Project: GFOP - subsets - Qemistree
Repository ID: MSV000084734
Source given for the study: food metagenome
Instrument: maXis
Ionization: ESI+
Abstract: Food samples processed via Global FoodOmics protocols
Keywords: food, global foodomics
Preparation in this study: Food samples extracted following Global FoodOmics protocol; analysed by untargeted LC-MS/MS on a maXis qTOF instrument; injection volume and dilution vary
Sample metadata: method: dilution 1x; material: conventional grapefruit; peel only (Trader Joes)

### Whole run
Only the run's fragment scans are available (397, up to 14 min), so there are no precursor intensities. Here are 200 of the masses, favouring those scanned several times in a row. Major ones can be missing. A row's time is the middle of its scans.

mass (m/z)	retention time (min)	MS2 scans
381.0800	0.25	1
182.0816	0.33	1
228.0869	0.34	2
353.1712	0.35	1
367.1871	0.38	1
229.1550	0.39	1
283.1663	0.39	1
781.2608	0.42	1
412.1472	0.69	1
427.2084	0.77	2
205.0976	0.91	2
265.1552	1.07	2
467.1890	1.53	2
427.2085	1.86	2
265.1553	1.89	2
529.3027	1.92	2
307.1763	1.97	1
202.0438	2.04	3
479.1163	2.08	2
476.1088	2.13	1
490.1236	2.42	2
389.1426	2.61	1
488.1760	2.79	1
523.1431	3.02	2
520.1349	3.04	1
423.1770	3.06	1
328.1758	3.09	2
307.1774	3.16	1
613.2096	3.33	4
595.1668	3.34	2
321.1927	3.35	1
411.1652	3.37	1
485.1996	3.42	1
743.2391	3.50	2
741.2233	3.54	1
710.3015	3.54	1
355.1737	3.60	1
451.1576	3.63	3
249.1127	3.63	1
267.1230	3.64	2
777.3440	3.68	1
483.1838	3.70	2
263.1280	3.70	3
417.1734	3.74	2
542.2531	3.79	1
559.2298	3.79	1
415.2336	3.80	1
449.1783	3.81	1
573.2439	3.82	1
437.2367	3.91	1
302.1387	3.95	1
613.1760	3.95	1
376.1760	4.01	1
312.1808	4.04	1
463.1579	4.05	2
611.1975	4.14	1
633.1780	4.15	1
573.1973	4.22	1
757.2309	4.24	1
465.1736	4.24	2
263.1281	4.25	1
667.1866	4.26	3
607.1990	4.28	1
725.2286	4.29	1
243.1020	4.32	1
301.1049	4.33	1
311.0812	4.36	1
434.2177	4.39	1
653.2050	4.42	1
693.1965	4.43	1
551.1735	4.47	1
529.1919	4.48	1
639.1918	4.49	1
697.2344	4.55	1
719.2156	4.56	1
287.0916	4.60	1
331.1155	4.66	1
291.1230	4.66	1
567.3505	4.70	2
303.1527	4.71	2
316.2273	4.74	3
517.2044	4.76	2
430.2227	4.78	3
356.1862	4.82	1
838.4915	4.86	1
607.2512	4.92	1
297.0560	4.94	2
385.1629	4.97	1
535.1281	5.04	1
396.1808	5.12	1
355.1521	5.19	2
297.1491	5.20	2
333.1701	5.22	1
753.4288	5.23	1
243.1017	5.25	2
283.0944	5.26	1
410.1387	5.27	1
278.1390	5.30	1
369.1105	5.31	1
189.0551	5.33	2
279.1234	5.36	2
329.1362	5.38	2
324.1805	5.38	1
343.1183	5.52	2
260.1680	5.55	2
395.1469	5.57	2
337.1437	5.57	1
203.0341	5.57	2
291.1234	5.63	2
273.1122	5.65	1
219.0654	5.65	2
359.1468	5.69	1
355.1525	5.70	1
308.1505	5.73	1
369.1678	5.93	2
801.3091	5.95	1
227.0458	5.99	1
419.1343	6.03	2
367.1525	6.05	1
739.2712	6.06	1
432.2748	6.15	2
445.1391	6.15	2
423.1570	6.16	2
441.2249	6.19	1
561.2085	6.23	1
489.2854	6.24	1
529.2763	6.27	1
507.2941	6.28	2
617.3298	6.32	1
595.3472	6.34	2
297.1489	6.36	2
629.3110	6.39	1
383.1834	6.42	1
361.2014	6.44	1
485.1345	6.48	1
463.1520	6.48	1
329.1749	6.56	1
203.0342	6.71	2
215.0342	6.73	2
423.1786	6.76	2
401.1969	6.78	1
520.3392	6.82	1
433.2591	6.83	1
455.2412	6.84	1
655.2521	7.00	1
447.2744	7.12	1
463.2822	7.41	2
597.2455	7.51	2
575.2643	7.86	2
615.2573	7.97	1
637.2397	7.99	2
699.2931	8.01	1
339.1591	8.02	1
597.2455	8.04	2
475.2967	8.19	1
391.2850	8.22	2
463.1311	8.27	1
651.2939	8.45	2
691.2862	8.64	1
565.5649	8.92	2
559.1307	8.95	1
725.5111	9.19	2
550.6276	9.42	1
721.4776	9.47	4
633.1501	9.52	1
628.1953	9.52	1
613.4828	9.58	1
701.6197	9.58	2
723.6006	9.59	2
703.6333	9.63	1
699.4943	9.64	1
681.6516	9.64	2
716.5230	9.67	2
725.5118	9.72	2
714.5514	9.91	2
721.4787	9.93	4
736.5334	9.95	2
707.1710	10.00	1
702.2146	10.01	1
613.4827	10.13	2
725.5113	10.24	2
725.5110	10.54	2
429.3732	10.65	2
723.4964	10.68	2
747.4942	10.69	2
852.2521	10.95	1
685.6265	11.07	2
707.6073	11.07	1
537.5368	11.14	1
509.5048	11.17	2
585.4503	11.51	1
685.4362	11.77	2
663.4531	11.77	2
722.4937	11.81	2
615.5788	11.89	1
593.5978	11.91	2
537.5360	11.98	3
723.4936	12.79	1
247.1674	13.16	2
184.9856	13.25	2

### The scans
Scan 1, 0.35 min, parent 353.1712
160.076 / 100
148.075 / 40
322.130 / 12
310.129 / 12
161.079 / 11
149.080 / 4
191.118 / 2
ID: [M+H]+ of C17H24N2O6; a weak lead is CNCCc1c[nH]c2ccc(OC3OC(CO)C(O)C(O)C3O)cc12 or something close to it. Confidence 0.64. Likely class: Organooxygen compounds.
Peak formulas, by exact mass:
  148.075 C9H10NO+
  160.076 C10H10NO+ (C7H15NO5 lost)
  310.129 C15H20NO6+ (C2H5N lost)
  322.130 C16H20NO6+ (CH5N lost)

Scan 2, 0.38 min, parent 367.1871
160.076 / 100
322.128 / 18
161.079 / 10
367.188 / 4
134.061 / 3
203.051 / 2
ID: [M+H]+ of C18H26N2O6; a weak lead is CN(C)CCc1c[nH]c2ccc(OC3OC(CO)C(O)C(O)C3O)cc12 or something close to it. Confidence 0.54.
Peak formulas, by exact mass:
  160.076 C10H10NO+
  322.128 C16H20NO6+ (C2H7N lost)
  367.188 C18H27N2O6+ precursor

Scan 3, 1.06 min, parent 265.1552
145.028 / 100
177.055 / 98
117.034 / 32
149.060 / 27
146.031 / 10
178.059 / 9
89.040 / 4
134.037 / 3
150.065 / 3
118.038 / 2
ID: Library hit: Feruloylputrescine; C14H20N2O3; [M+H]+; O(C)c1cc(C=CC(=O)NCCCCN)ccc1O.
Peak formulas, by exact mass:
  117.034 C8H5O+ (C6H16N2O2 lost)
  145.028 C9H5O2+
  149.060 C9H9O2+ (*C=Cc1ccc(O)c(OC)c1)
  177.055 C10H9O3+ feruloyl acylium

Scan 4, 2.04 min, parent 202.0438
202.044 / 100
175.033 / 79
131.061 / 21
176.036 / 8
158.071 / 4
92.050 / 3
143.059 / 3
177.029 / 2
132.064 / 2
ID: C10H7N3S, seen as [M+H]+. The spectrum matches Thiabendazole, c1ccc2[nH]c(-c3cscn3)nc2c1 (MSI level 2). A positional isomer or stereoisomer could give the same spectrum. Class: Benzimidazoles.
Peak formulas, by exact mass:
  92.050 C6H6N+ (C4H2N2S lost)
  131.061 C8H7N2+ (C2HNS lost)
  158.071 C9H8N3+ (CS lost)
  175.033 C9H7N2S+ (HCN lost)
  202.044 C10H8N3S+ precursor

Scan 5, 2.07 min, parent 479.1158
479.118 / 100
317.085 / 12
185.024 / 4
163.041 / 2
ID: Likely apiosylskimmin, O=c1ccc2ccc(OC3OC(COC4OCC(O)(CO)C4O)C(O)C(O)C3O)cc2o1 or a close isomer (C20H24O12, [M+Na]+). Confidence 0.86. Likely class: Coumarins and derivatives.
Peak formulas, by exact mass:
  317.085 C11H18NaO9+ (C9H6O3 lost)
  479.118 C20H24NaO12+ precursor
Structure candidates for C20H24O12 [M+Na]+, most likely first:
  apiosylskimmin, O=c1ccc2ccc(OC3OC(COC4OCC(O)(CO)C4O)C(O)C(O)C3O)cc2o1 48%
  O=c1ccc2ccc(OC3OC(CO)C(O)C(O)C3OC3OCC(O)(CO)C3O)cc2o1 18%
  O=c1ccc2ccc(OC3OC(COC4OCC(O)C(O)C4O)C(O)C(O)C3O)cc2o1 7%
  not listed 27%

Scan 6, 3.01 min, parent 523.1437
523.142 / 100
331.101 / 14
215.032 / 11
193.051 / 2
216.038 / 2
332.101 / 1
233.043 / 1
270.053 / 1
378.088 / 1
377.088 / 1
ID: [M+Na]+, C22H28O13, COc1cc2ccc(=O)oc2cc1OC1OC(COC2OC(C)C(O)C(O)C2O)C(O)C(O)C1O, 6-methoxy-7-[3,4,5-trihydroxy-6-[(3,4,5-trihydroxy-6-methyloxan-2-yl)oxymethyl]oxan-2-yl]oxychromen-2-one [level 2] Regioisomers cannot be ruled out by MS2.
Peak formulas, by exact mass:
  215.032 C10H8NaO4+
  233.043 C10H10NaO5+
  331.101 C12H20NaO9+ (C10H8O4 lost)
  377.088 C18H17O9+
  523.142 C22H28NaO13+ precursor

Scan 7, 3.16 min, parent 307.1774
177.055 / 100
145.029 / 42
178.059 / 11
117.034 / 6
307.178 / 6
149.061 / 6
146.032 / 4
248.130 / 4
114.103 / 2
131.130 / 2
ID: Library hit: Feruloyl agmatine; C15H22N4O3; [M+H]+; COc1cc(C=CC(=O)NCCCCN=C(N)N)ccc1O. Stereochemistry is not determined.
Peak formulas, by exact mass:
  114.103 C5H12N3+ (*CCCCN=C(N)N)
  117.034 C8H5O+ (C7H18N4O2 lost)
  131.130 C5H15N4+ (*NCCCCN=C(N)N)
  145.029 C9H5O2+ (C6H18N4O lost)
  149.061 C9H9O2+ (*C=Cc1ccc(O)c(OC)c1)
  177.055 C10H9O3+ feruloyl acylium
  307.178 C15H23N4O3+ precursor

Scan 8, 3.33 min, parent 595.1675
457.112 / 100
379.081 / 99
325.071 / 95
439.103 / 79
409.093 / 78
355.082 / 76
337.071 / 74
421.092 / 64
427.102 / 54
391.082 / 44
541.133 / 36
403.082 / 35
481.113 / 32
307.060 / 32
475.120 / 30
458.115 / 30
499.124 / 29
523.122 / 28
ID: Vicenin 2, C27H30O15, [M+H]+, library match (level 2). SMILES O=c1cc(-c2ccc(O)cc2)oc2c(C3OC(CO)C(O)C(O)C3O)c(O)c(C3OC(CO)C(O)C(O)C3O)c(O)c12 Alternative with the same formula: 5,7-dihydroxy-3-(4-hydroxyphenyl)-6,8-bis[3,4,5-trihydroxy-6-(hydroxymethyl)oxan-2-yl]chromen-4-one (O=c1c(-c2ccc(O)cc2)coc2c(C3OC(CO)C(O)C(O)C3O)c(O)c(C3OC(CO)C(O)C(O)C3O)c(O)c12).
Peak formulas, by exact mass:
  307.060 C18H11O5+
  325.071 C18H13O6+
  337.071 C19H13O6+
  355.082 C19H15O7+
  427.102 C22H19O9+ (C5H12O6 lost)
  457.112 C23H21O10+ (C4H10O5 lost)
  481.113 C25H21O10+
  499.124 C25H23O11+
  523.122 C27H23O11+
  541.133 C27H25O12+ (3 H2O lost)

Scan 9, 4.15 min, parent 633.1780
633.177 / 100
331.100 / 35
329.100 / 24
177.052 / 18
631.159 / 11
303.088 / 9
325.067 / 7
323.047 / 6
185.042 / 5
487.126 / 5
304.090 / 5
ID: [M+Na]+ of C28H34O15; a weak lead is Hesperidin, COc1ccc(C2CC(=O)c3c(O)cc(OC4OC(COC5OC(C)C(O)C(O)C5O)C(O)C(O)C4O)cc3O2)cc1O or something close to it. Confidence 0.61. Likely class: Flavonoids.
Peak formulas, by exact mass:
  177.052 C8H10NaO3+
  185.042 C6H10NaO5+
  303.088 C16H15O6+
  304.090 C23H12O+•
  329.100 C16H18NaO6+
  331.100 C12H20NaO9+
  487.126 C24H23O11+
  633.177 C28H34NaO15+ precursor

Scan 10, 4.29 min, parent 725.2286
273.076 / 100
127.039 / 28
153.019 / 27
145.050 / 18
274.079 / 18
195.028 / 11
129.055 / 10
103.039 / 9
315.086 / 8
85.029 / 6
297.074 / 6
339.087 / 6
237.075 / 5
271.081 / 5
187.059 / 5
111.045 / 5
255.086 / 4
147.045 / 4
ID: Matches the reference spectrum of Melitidin. Formula C33H40O18, ion [M+H]+, structure CC1OC(OC2C(Oc3cc(O)c4c(c3)OC(c3ccc(O)cc3)CC4=O)OC(COC(=O)CC(C)(O)CC(=O)O)C(O)C2O)C(O)C(O)C1O. Stereochemistry is not determined.
Peak formulas, by exact mass:
  85.029 C4H5O2+
  103.039 C4H7O3+
  127.039 C6H7O3+
  129.055 C6H9O3+
  145.050 C6H9O4+
  147.045 C9H7O2+
  153.019 C7H5O4+
  255.086 C12H15O6+
  271.081 C12H15O7+
  273.076 C15H13O5+
  315.086 C17H15O6+
  339.087 C19H15O6+

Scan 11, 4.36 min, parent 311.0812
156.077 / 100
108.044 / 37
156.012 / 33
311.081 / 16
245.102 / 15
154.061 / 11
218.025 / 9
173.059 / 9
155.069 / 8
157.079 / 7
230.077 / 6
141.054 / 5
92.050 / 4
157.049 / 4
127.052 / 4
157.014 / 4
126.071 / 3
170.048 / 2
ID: [M+H]+ of C12H14N4O4S, probably Sulfadimethoxine, COc1cc(NS(=O)(=O)c2ccc(N)cc2)nc(OC)n1. Confidence 0.78. Likely class: Benzene and substituted derivatives.
Peak formulas, by exact mass:
  92.050 C6H6N+ (*c1ccc(N)cc1)
  108.044 C6H6NO+
  154.061 C6H8N3O2+ (*Nc1cc(OC)nc(OC)n1)
  156.012 C6H6NO2S+ (*S(=O)(=O)c1ccc(N)cc1)
  156.077 C6H10N3O2+ (*Nc1cc(OC)nc(OC)n1)
  311.081 C12H15N4O4S+ precursor
Structure candidates for C12H14N4O4S [M+H]+, most likely first:
  Sulfadimethoxine, COc1cc(NS(=O)(=O)c2ccc(N)cc2)nc(OC)n1 78%
  sulphamoprine, COc1cc(OC)nc(NS(=O)(=O)c2ccc(N)cc2)n1 9%
  Sulfadoxine, COc1ncnc(NS(=O)(=O)c2ccc(N)cc2)c1OC 5%
  not listed 8%

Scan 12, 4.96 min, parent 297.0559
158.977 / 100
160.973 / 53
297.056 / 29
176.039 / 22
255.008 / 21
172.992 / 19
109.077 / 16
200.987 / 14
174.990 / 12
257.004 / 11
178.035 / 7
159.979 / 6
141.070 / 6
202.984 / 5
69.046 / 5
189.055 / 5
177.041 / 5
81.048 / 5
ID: [M+H]+ of C14H14Cl2N2O: imazalil, C=CCOC(Cn1ccnc1)c1ccc(Cl)cc1Cl. Confidence 1.00. Likely class: Benzene and substituted derivatives.
Peak formulas, by exact mass:
  109.077 C6H9N2+ (C8H6Cl2O lost)
  141.070 C11H9+ (C3H6Cl2N2O lost)
  158.977 C7H5Cl2+ (C7H10N2O lost)
  172.992 C8H7Cl2+ (C6H8N2O lost)
  176.039 C11H9Cl+•
  200.987 C9H7Cl2O+ (C5H8N2 lost)
  297.056 C14H15Cl2N2O+ precursor
Structure candidates for C14H14Cl2N2O [M+H]+, most likely first:
  imazalil, C=CCOC(Cn1ccnc1)c1ccc(Cl)cc1Cl 100%
  not listed 0%

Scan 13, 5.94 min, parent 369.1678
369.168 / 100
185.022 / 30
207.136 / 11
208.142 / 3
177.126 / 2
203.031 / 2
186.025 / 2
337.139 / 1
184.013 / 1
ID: Tentatively COC(C)(C)C(O)CCC(C)=CCOc1ccc2ccc(=O)oc2c1 (C20H26O5, [M+Na]+). Confidence 0.55.
Peak formulas, by exact mass:
  177.126 C10H18NaO+ (C10H8O4 lost)
  185.022 C9H6NaO3+ (C11H20O2 lost)
  203.031 C9H8NaO4+ (C11H18O lost)
  207.136 C11H20NaO2+ (C9H6O3 lost)
  369.168 C20H26NaO5+ precursor
Structure candidates for C20H26O5 [M+Na]+, most likely first:
  COC(C)(C)C(O)CCC(C)=CCOc1ccc2ccc(=O)oc2c1 55%
  not listed 45%

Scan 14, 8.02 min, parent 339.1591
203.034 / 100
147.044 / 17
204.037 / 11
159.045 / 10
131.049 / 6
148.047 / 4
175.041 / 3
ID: [M+H]+ of C21H22O4, probably Bergamottin, CC(C)=CCCC(C)=CCOc1c2ccoc2cc2oc(=O)ccc12. Confidence 0.72.
Peak formulas, by exact mass:
  131.049 C9H7O+
  147.044 C9H7O2+ (C12H16O2 lost)
  159.045 C10H7O2+ (C11H16O2 lost)
  203.034 C11H7O4+ (*Oc1c2ccoc2cc2oc(=O)ccc12)
Structure candidates for C21H22O4 [M+H]+, most likely first:
  Bergamottin, CC(C)=CCCC(C)=CCOc1c2ccoc2cc2oc(=O)ccc12 72%
  not listed 28%

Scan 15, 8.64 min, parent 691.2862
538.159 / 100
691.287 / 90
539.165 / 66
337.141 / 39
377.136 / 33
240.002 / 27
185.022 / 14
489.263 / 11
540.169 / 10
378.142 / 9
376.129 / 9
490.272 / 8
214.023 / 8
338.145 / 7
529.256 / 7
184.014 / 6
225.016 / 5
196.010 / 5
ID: [M+Na]+ of C40H44O9; a weak lead is CC(=CCOc1c2c(cc3occc13)OC1(C=C2)OC(CCC(C)=CCOc2ccc3ccc(=O)oc3c2)C(C)(C)O1)CCC1OC1(C)C or something close to it. Confidence 0.51.
Peak formulas, by exact mass:
  185.022 C9H6NaO3+
  225.016 C11H6NaO4+
  337.141 C19H22NaO4+
  377.136 C21H22NaO5+
  529.256 C31H38NaO6+ (C9H6O3 lost)
  538.159 C30H27NaO8+•
  691.287 C40H44NaO9+ precursor
Structure candidates for C40H44O9 [M+Na]+, most likely first:
  CC(=CCOc1c2c(cc3occc13)OC1(C=C2)OC(CCC(C)=CCOc2ccc3ccc(=O)oc3c2)C(C)(C)O1)CCC1OC1(C)C 30%
  CC(=CCOc1ccc2c(c1)OC1(C=C2)OC(CCC(C)=CCOc2c3ccoc3cc3oc(=O)ccc23)C(C)(C)O1)CCC1OC1(C)C 14%
  CC(=CCOc1coc2cc3c(cc12)C=CC1(O3)OC(CCC(C)=CCOc2ccc3ccc(=O)oc3c2)C(C)(C)O1)CCC1OC1(C)C 5%
  CC(=CCOc1cccc2c1C=CC1(O2)OC(CCC(C)=CCOc2c3ccoc3cc3oc(=O)ccc23)C(C)(C)O1)CCC1OC1(C)C 5%
  CC(=CCOC1=CC2(Oc3cc4occc4cc31)OC(CCC(C)=CCOc1ccc3ccc(=O)oc3c1)C(C)(C)O2)CCC1OC1(C)C 3%
  not listed 43%

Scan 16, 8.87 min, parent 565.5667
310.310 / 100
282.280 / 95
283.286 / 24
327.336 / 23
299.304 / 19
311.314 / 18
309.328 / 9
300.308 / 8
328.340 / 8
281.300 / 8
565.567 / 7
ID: [M+H]+ of C36H72N2O2; a weak lead is N-[2-(hexadecanoylamino)ethyl]octadecanamide, CCCCCCCCCCCCCCCCCC(=O)NCCNC(=O)CCCCCCCCCCCCCCC or something close to it. Confidence 0.52. Likely class: Fatty Acyls.
Peak formulas, by exact mass:
  282.280 C18H36NO+
  309.328 C20H41N2+
  310.310 C20H40NO+
  327.336 C20H43N2O+
  565.567 C36H73N2O2+ precursor
Structure candidates for C36H72N2O2 [M+H]+, most likely first:
  N-[2-(hexadecanoylamino)ethyl]octadecanamide, CCCCCCCCCCCCCCCCCC(=O)NCCNC(=O)CCCCCCCCCCCCCCC 43%
  not listed 57%

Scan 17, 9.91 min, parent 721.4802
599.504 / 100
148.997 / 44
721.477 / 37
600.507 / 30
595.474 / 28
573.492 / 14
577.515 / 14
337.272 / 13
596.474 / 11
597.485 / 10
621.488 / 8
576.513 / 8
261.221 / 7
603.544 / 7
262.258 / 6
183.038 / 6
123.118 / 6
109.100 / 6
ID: Likely CCC=CCC=CCC=CCCCCCCCC(=O)OC(COC(=O)CCCCCCCCCCCCCCC)COP(=O)(O)OCC or a close isomer (C39H71O8P, [M+Na]+). Confidence 0.90. Likely class: Glycerophospholipids.
Peak formulas, by exact mass:
  123.118 C9H15+
  148.997 C2H7NaO4P+
  337.272 C19H38NaO3+
  597.485 C37H66NaO4+ (C2H5O4P lost)
  599.504 C37H68NaO4+ (C2H3O4P lost)
  721.477 C39H71NaO8P+ precursor
Structure candidates for C39H71O8P [M+Na]+, most likely first:
  CCC=CCC=CCC=CCCCCCCCC(=O)OC(COC(=O)CCCCCCCCCCCCCCC)COP(=O)(O)OCC 28%
  CCCC=CCC=CCCCCCCCC(=O)OC(COC(=O)CCCCCCCC=CCCCCCCCC)COP(=O)(O)OCC 4%
  CCC=CCC=CCC=CCCCCCCCCCC(=O)OC(COC(=O)CCCCCCCCCCCCC)COP(=O)(O)OCC 3%
  not listed 65%

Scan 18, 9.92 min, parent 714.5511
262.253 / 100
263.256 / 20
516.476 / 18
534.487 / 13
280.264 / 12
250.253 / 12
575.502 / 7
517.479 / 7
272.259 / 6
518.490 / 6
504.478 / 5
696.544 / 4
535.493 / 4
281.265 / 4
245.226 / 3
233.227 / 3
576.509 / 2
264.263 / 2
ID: Tentatively the lipid HexCer 34:2;O3 (C40H75NO9, [M+H]+). Confidence 0.53.
Peak formulas, by exact mass:
  250.253 C17H32N+
  262.253 C18H32N+
  272.259 C16H34NO2+
  280.264 C18H34NO+
  504.478 C33H62NO2+
  534.487 C34H64NO3+ (C6H12O6 lost)
  575.502 C37H67O4+ (C3H9NO5 lost)
  696.544 C40H74NO8+ (H2O lost)

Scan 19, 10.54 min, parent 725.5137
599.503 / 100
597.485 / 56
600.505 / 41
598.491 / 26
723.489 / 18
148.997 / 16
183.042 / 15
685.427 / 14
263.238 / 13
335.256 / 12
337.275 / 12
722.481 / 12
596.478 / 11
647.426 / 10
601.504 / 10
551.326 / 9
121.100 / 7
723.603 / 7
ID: [M+H]+ of C41H73O8P; a weak lead is CCCCCC=CCC=CCCCCCCCC(=O)OCC(COP(=O)(O)OCC)OC(=O)CCCCCCCC=CCC=CCCCCC or something close to it. Confidence 0.60.
Peak formulas, by exact mass:
  183.042 C5H12O5P+
  263.238 C18H31O+
  337.275 C21H37O3+
  599.503 C39H67O4+ (C2H7O4P lost)

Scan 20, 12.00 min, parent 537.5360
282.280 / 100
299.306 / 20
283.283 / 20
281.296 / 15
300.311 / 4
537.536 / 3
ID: [M+H]+ of C34H68N2O2; a weak lead is N-[2-(hexadecanoylamino)ethyl]hexadecanamide, CCCCCCCCCCCCCCCC(=O)NCCNC(=O)CCCCCCCCCCCCCCC or something close to it. Confidence 0.68. Likely class: Fatty Acyls.
Peak formulas, by exact mass:
  281.296 C18H37N2+
  282.280 C18H36NO+
  299.306 C18H39N2O+
  537.536 C34H69N2O2+ precursor

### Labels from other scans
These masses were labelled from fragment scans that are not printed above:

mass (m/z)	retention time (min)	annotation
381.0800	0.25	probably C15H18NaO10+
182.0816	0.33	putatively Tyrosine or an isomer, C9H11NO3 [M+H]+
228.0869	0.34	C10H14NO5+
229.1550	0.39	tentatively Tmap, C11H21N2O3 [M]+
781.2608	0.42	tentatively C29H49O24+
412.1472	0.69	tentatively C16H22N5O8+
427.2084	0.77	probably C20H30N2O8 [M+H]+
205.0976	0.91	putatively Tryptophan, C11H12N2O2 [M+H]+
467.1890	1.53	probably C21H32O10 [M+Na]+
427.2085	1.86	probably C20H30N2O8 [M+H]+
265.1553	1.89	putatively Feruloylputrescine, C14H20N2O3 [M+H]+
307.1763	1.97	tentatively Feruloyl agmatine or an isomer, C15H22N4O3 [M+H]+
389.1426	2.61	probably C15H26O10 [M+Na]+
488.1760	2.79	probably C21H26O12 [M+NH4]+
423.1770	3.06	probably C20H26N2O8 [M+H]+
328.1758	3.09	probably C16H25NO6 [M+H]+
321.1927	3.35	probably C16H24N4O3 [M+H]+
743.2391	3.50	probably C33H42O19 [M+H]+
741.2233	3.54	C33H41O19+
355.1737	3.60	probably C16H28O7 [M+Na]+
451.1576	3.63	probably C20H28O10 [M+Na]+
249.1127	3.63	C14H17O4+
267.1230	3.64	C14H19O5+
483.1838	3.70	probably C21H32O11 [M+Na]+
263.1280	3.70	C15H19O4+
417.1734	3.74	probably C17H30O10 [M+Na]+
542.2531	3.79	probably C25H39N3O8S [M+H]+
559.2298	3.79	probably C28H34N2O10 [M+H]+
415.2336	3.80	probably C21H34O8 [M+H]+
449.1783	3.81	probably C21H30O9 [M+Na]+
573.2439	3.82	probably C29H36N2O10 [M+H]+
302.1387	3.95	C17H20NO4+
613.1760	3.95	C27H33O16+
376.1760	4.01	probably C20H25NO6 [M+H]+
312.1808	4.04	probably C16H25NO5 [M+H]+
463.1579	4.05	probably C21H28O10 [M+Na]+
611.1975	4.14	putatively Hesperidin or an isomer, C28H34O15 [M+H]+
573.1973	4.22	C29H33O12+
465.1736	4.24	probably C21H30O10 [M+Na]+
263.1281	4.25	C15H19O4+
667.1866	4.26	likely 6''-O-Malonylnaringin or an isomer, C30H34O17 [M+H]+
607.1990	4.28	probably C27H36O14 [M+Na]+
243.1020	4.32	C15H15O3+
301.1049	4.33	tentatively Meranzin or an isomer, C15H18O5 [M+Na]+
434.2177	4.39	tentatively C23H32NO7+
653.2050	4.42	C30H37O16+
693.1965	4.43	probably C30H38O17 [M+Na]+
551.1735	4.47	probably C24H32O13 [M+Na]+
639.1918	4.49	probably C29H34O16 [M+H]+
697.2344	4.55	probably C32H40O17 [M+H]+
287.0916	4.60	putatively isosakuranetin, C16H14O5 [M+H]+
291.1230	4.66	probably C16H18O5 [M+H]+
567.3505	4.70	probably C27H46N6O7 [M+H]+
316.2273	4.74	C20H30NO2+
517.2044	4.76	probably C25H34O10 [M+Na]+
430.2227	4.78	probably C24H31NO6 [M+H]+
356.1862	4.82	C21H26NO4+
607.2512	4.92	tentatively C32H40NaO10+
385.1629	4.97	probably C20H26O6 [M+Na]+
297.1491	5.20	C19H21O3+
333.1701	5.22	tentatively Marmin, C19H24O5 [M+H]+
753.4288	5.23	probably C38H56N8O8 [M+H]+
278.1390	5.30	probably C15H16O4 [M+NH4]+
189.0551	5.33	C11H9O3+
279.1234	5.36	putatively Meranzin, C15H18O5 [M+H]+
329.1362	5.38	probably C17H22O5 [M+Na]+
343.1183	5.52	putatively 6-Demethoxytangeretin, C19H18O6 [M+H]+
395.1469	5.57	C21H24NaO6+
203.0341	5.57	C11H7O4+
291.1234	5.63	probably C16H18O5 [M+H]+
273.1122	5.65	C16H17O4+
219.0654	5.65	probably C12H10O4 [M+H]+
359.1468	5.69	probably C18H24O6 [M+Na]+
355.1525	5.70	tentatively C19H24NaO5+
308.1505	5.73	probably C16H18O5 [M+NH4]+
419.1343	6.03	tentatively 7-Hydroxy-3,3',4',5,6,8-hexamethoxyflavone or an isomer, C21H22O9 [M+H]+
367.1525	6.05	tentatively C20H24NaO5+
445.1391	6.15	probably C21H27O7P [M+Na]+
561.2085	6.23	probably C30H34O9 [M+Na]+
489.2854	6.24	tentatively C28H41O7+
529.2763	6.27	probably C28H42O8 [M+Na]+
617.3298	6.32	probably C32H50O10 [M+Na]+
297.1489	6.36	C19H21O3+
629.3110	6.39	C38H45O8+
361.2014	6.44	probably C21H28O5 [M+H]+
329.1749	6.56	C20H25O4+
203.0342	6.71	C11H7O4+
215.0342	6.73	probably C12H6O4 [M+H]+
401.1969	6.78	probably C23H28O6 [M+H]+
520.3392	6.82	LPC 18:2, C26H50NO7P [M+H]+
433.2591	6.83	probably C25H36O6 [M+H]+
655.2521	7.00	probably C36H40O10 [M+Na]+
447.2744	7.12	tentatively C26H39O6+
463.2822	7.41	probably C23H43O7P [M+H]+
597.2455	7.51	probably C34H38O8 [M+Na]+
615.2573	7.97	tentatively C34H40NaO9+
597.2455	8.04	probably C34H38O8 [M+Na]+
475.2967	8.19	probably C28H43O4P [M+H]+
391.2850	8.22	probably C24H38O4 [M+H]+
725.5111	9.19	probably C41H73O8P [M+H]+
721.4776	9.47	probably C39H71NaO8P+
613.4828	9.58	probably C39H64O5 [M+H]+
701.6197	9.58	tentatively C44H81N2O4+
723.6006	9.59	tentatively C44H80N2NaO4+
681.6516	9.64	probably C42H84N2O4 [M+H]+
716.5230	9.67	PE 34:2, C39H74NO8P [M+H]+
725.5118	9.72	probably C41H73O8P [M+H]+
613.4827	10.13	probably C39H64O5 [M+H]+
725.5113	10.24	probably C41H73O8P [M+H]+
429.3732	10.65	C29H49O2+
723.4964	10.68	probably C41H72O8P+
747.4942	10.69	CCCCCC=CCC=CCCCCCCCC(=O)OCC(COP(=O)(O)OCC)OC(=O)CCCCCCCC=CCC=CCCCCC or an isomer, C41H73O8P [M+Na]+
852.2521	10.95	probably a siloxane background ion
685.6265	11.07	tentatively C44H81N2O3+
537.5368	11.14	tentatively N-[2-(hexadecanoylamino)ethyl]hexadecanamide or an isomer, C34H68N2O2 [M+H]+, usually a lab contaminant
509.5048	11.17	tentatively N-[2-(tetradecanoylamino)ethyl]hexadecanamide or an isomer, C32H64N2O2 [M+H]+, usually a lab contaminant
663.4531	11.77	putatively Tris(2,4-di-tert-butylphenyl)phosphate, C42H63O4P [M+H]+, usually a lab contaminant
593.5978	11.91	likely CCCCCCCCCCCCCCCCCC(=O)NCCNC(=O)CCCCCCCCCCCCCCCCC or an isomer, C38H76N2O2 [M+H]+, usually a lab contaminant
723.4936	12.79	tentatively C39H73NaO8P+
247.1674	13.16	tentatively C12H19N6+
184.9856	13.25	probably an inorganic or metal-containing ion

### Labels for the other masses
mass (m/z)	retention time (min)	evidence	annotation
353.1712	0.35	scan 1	tentatively CNCCc1c[nH]c2ccc(OC3OC(CO)C(O)C(O)C3O)cc12 or an isomer, C17H24N2O6 [M+H]+
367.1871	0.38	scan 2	tentatively CN(C)CCc1c[nH]c2ccc(OC3OC(CO)C(O)C(O)C3O)cc12 or an isomer, C18H26N2O6 [M+H]+
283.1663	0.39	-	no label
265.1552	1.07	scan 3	putatively Feruloylputrescine, C14H20N2O3 [M+H]+
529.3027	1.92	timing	probably [2M+H]+ of the molecule that gives 265.1553 (putatively Feruloylputrescine)
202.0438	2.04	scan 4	putatively Thiabendazole, C10H7N3S [M+H]+
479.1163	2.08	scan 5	likely apiosylskimmin or an isomer, C20H24O12 [M+Na]+
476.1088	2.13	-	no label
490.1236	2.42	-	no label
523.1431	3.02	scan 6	putatively 6-methoxy-7-[3,4,5-trihydroxy-6-[(3,4,5-trihydroxy-6-methyloxan-2-yl)oxymethyl]oxan-2-yl]oxychromen-2-one or an isomer, C22H28O13 [M+Na]+
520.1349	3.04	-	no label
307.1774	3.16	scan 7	putatively Feruloyl agmatine, C15H22N4O3 [M+H]+
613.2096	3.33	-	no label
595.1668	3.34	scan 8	putatively Vicenin 2 or an isomer, C27H30O15 [M+H]+
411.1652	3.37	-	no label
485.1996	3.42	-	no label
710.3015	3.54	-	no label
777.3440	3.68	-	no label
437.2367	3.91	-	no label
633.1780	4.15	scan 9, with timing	probably [M+Na]+ of the molecule that gives 611.1975 (putatively Hesperidin or an isomer)
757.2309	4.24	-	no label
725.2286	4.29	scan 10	putatively Melitidin or an isomer, C33H40O18 [M+H]+
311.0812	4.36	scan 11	likely Sulfadimethoxine, C12H14N4O4S [M+H]+, often an added standard
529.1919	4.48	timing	probably [M+H]+ of the molecule that gives 551.1735 (C24H32O13)
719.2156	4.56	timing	probably [M+Na]+ of the molecule that gives 697.2344 (C32H40O17)
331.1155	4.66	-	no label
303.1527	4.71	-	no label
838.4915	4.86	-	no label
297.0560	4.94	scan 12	imazalil, C14H14Cl2N2O [M+H]+
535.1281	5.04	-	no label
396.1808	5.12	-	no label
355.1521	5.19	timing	probably [M+Na]+ of the molecule that gives 333.1701 (tentatively Marmin)
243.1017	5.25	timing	probably [M+H-H2O]+ of the molecule that gives 278.1390 (C15H16O4)
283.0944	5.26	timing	probably [M+Na]+ of the molecule that gives 278.1390 (C15H16O4)
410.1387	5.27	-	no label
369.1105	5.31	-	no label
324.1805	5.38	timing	probably [M+NH4]+ of the molecule that gives 329.1362 (C17H22O5)
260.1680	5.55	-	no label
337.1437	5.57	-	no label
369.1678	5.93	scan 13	tentatively COC(C)(C)C(O)CCC(C)=CCOc1ccc2ccc(=O)oc2c1, C20H26O5 [M+Na]+
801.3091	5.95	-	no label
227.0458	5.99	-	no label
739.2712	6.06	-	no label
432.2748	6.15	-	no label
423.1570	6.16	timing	probably [M+H]+ of the molecule that gives 445.1391 (C21H27O7P)
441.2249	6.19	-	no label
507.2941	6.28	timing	probably [M+H]+ of the molecule that gives 529.2763 (C28H42O8)
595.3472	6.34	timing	probably [M+H]+ of the molecule that gives 617.3298 (C32H50O10)
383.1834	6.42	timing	probably [M+Na]+ of the molecule that gives 361.2014 (C21H28O5)
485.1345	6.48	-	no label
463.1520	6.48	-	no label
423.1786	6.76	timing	probably [M+Na]+ of the molecule that gives 401.1969 (C23H28O6)
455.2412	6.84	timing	probably [M+Na]+ of the molecule that gives 433.2591 (C25H36O6)
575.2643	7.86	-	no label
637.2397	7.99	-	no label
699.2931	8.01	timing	probably [2M+Na]+ of the molecule that gives 339.1591 (likely Bergamottin)
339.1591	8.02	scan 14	likely Bergamottin, C21H22O4 [M+H]+
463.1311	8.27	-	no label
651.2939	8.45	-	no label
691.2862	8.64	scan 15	tentatively CC(=CCOc1c2c(cc3occc13)OC1(C=C2)OC(CCC(C)=CCOc2ccc3ccc(=O)oc3c2)C(C)(C)O1)CCC1OC1(C)C or an isomer, C40H44O9 [M+Na]+
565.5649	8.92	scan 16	tentatively N-[2-(hexadecanoylamino)ethyl]octadecanamide or an isomer, C36H72N2O2 [M+H]+, usually a lab contaminant
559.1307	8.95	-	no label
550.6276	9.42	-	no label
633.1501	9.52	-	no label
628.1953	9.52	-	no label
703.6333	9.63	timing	probably [M+Na]+ of the molecule that gives 681.6516 (C42H84N2O4)
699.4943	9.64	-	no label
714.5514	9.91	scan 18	tentatively HexCer 34:2;O3, C40H75NO9 [M+H]+
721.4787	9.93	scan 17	likely CCC=CCC=CCC=CCCCCCCCC(=O)OC(COC(=O)CCCCCCCCCCCCCCC)COP(=O)(O)OCC or an isomer, C39H71O8P [M+Na]+
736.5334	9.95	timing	probably [M+Na]+ of the molecule that gives 714.5514 (tentatively HexCer 34:2;O3)
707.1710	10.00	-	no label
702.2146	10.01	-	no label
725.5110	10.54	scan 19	tentatively CCCCCC=CCC=CCCCCCCCC(=O)OCC(COP(=O)(O)OCC)OC(=O)CCCCCCCC=CCC=CCCCCC or an isomer, C41H73O8P [M+H]+
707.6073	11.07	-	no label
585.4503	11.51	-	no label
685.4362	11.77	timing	probably [M+Na]+ of the molecule that gives 663.4531 (putatively Tris(2,4-di-tert-butylphenyl)phosphate), usually a lab contaminant
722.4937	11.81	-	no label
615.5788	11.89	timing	probably [M+Na]+ of the molecule that gives 593.5978 (C38H76N2O2), usually a lab contaminant
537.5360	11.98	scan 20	tentatively N-[2-(hexadecanoylamino)ethyl]hexadecanamide or an isomer, C34H68N2O2 [M+H]+, usually a lab contaminant

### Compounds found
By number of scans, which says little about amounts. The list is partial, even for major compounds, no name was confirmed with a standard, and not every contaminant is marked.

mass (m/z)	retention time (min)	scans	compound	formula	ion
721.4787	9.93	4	likely CCC=CCC=CCC=CCCCCCCCC(=O)OC(COC(=O)CCCCCCCCCCCCCCC)COP(=O)(O)OCC or an isomer	C39H71O8P	[M+Na]+
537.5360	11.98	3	tentatively N-[2-(hexadecanoylamino)ethyl]hexadecanamide or an isomer, usually a lab contaminant	C34H68N2O2	[M+H]+
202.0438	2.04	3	putatively Thiabendazole	C10H7N3S	[M+H]+
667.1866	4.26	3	likely 6''-O-Malonylnaringin or an isomer	C30H34O17	[M+H]+
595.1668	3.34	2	putatively Vicenin 2 or an isomer	C27H30O15	[M+H]+
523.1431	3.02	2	putatively 6-methoxy-7-[3,4,5-trihydroxy-6-[(3,4,5-trihydroxy-6-methyloxan-2-yl)oxymethyl]oxan-2-yl]oxychromen-2-one or an isomer	C22H28O13	[M+Na]+
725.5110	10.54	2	tentatively CCCCCC=CCC=CCCCCCCCC(=O)OCC(COP(=O)(O)OCC)OC(=O)CCCCCCCC=CCC=CCCCCC or an isomer	C41H73O8P	[M+H]+
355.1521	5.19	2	tentatively Marmin	C19H24O5	probably [M+Na]+
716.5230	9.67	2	PE 34:2	C39H74NO8P	[M+H]+
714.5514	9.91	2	tentatively HexCer 34:2;O3	C40H75NO9	[M+H]+
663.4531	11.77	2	putatively Tris(2,4-di-tert-butylphenyl)phosphate, usually a lab contaminant	C42H63O4P	[M+H]+
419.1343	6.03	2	tentatively 7-Hydroxy-3,3',4',5,6,8-hexamethoxyflavone or an isomer	C21H22O9	[M+H]+
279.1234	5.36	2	putatively Meranzin	C15H18O5	[M+H]+
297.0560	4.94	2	imazalil	C14H14Cl2N2O	[M+H]+
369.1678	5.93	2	tentatively COC(C)(C)C(O)CCC(C)=CCOc1ccc2ccc(=O)oc2c1	C20H26O5	[M+Na]+
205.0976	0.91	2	putatively Tryptophan	C11H12N2O2	[M+H]+
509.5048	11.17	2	tentatively N-[2-(tetradecanoylamino)ethyl]hexadecanamide or an isomer, usually a lab contaminant	C32H64N2O2	[M+H]+
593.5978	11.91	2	likely CCCCCCCCCCCCCCCCCC(=O)NCCNC(=O)CCCCCCCCCCCCCCCCC or an isomer, usually a lab contaminant	C38H76N2O2	[M+H]+
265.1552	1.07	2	putatively Feruloylputrescine	C14H20N2O3	[M+H]+
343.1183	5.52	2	putatively 6-Demethoxytangeretin	C19H18O6	[M+H]+
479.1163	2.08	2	likely apiosylskimmin or an isomer	C20H24O12	[M+Na]+
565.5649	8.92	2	tentatively N-[2-(hexadecanoylamino)ethyl]octadecanamide or an isomer, usually a lab contaminant	C36H72N2O2	[M+H]+
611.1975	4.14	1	putatively Hesperidin or an isomer	C28H34O15	[M+H]+
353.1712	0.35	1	tentatively CNCCc1c[nH]c2ccc(OC3OC(CO)C(O)C(O)C3O)cc12 or an isomer	C17H24N2O6	[M+H]+
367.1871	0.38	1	tentatively CN(C)CCc1c[nH]c2ccc(OC3OC(CO)C(O)C(O)C3O)cc12 or an isomer	C18H26N2O6	[M+H]+
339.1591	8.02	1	likely Bergamottin	C21H22O4	[M+H]+
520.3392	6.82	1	LPC 18:2	C26H50NO7P	[M+H]+
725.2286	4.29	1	putatively Melitidin or an isomer	C33H40O18	[M+H]+
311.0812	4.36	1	likely Sulfadimethoxine, often an added standard	C12H14N4O4S	[M+H]+
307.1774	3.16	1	putatively Feruloyl agmatine	C15H22N4O3	[M+H]+
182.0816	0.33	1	putatively Tyrosine or an isomer	C9H11NO3	[M+H]+
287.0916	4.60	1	putatively isosakuranetin	C16H14O5	[M+H]+
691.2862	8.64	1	tentatively CC(=CCOc1c2c(cc3occc13)OC1(C=C2)OC(CCC(C)=CCOc2ccc3ccc(=O)oc3c2)C(C)(C)O1)CCC1OC1(C)C or an isomer	C40H44O9	[M+Na]+
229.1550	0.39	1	tentatively Tmap	C11H21N2O3	[M]+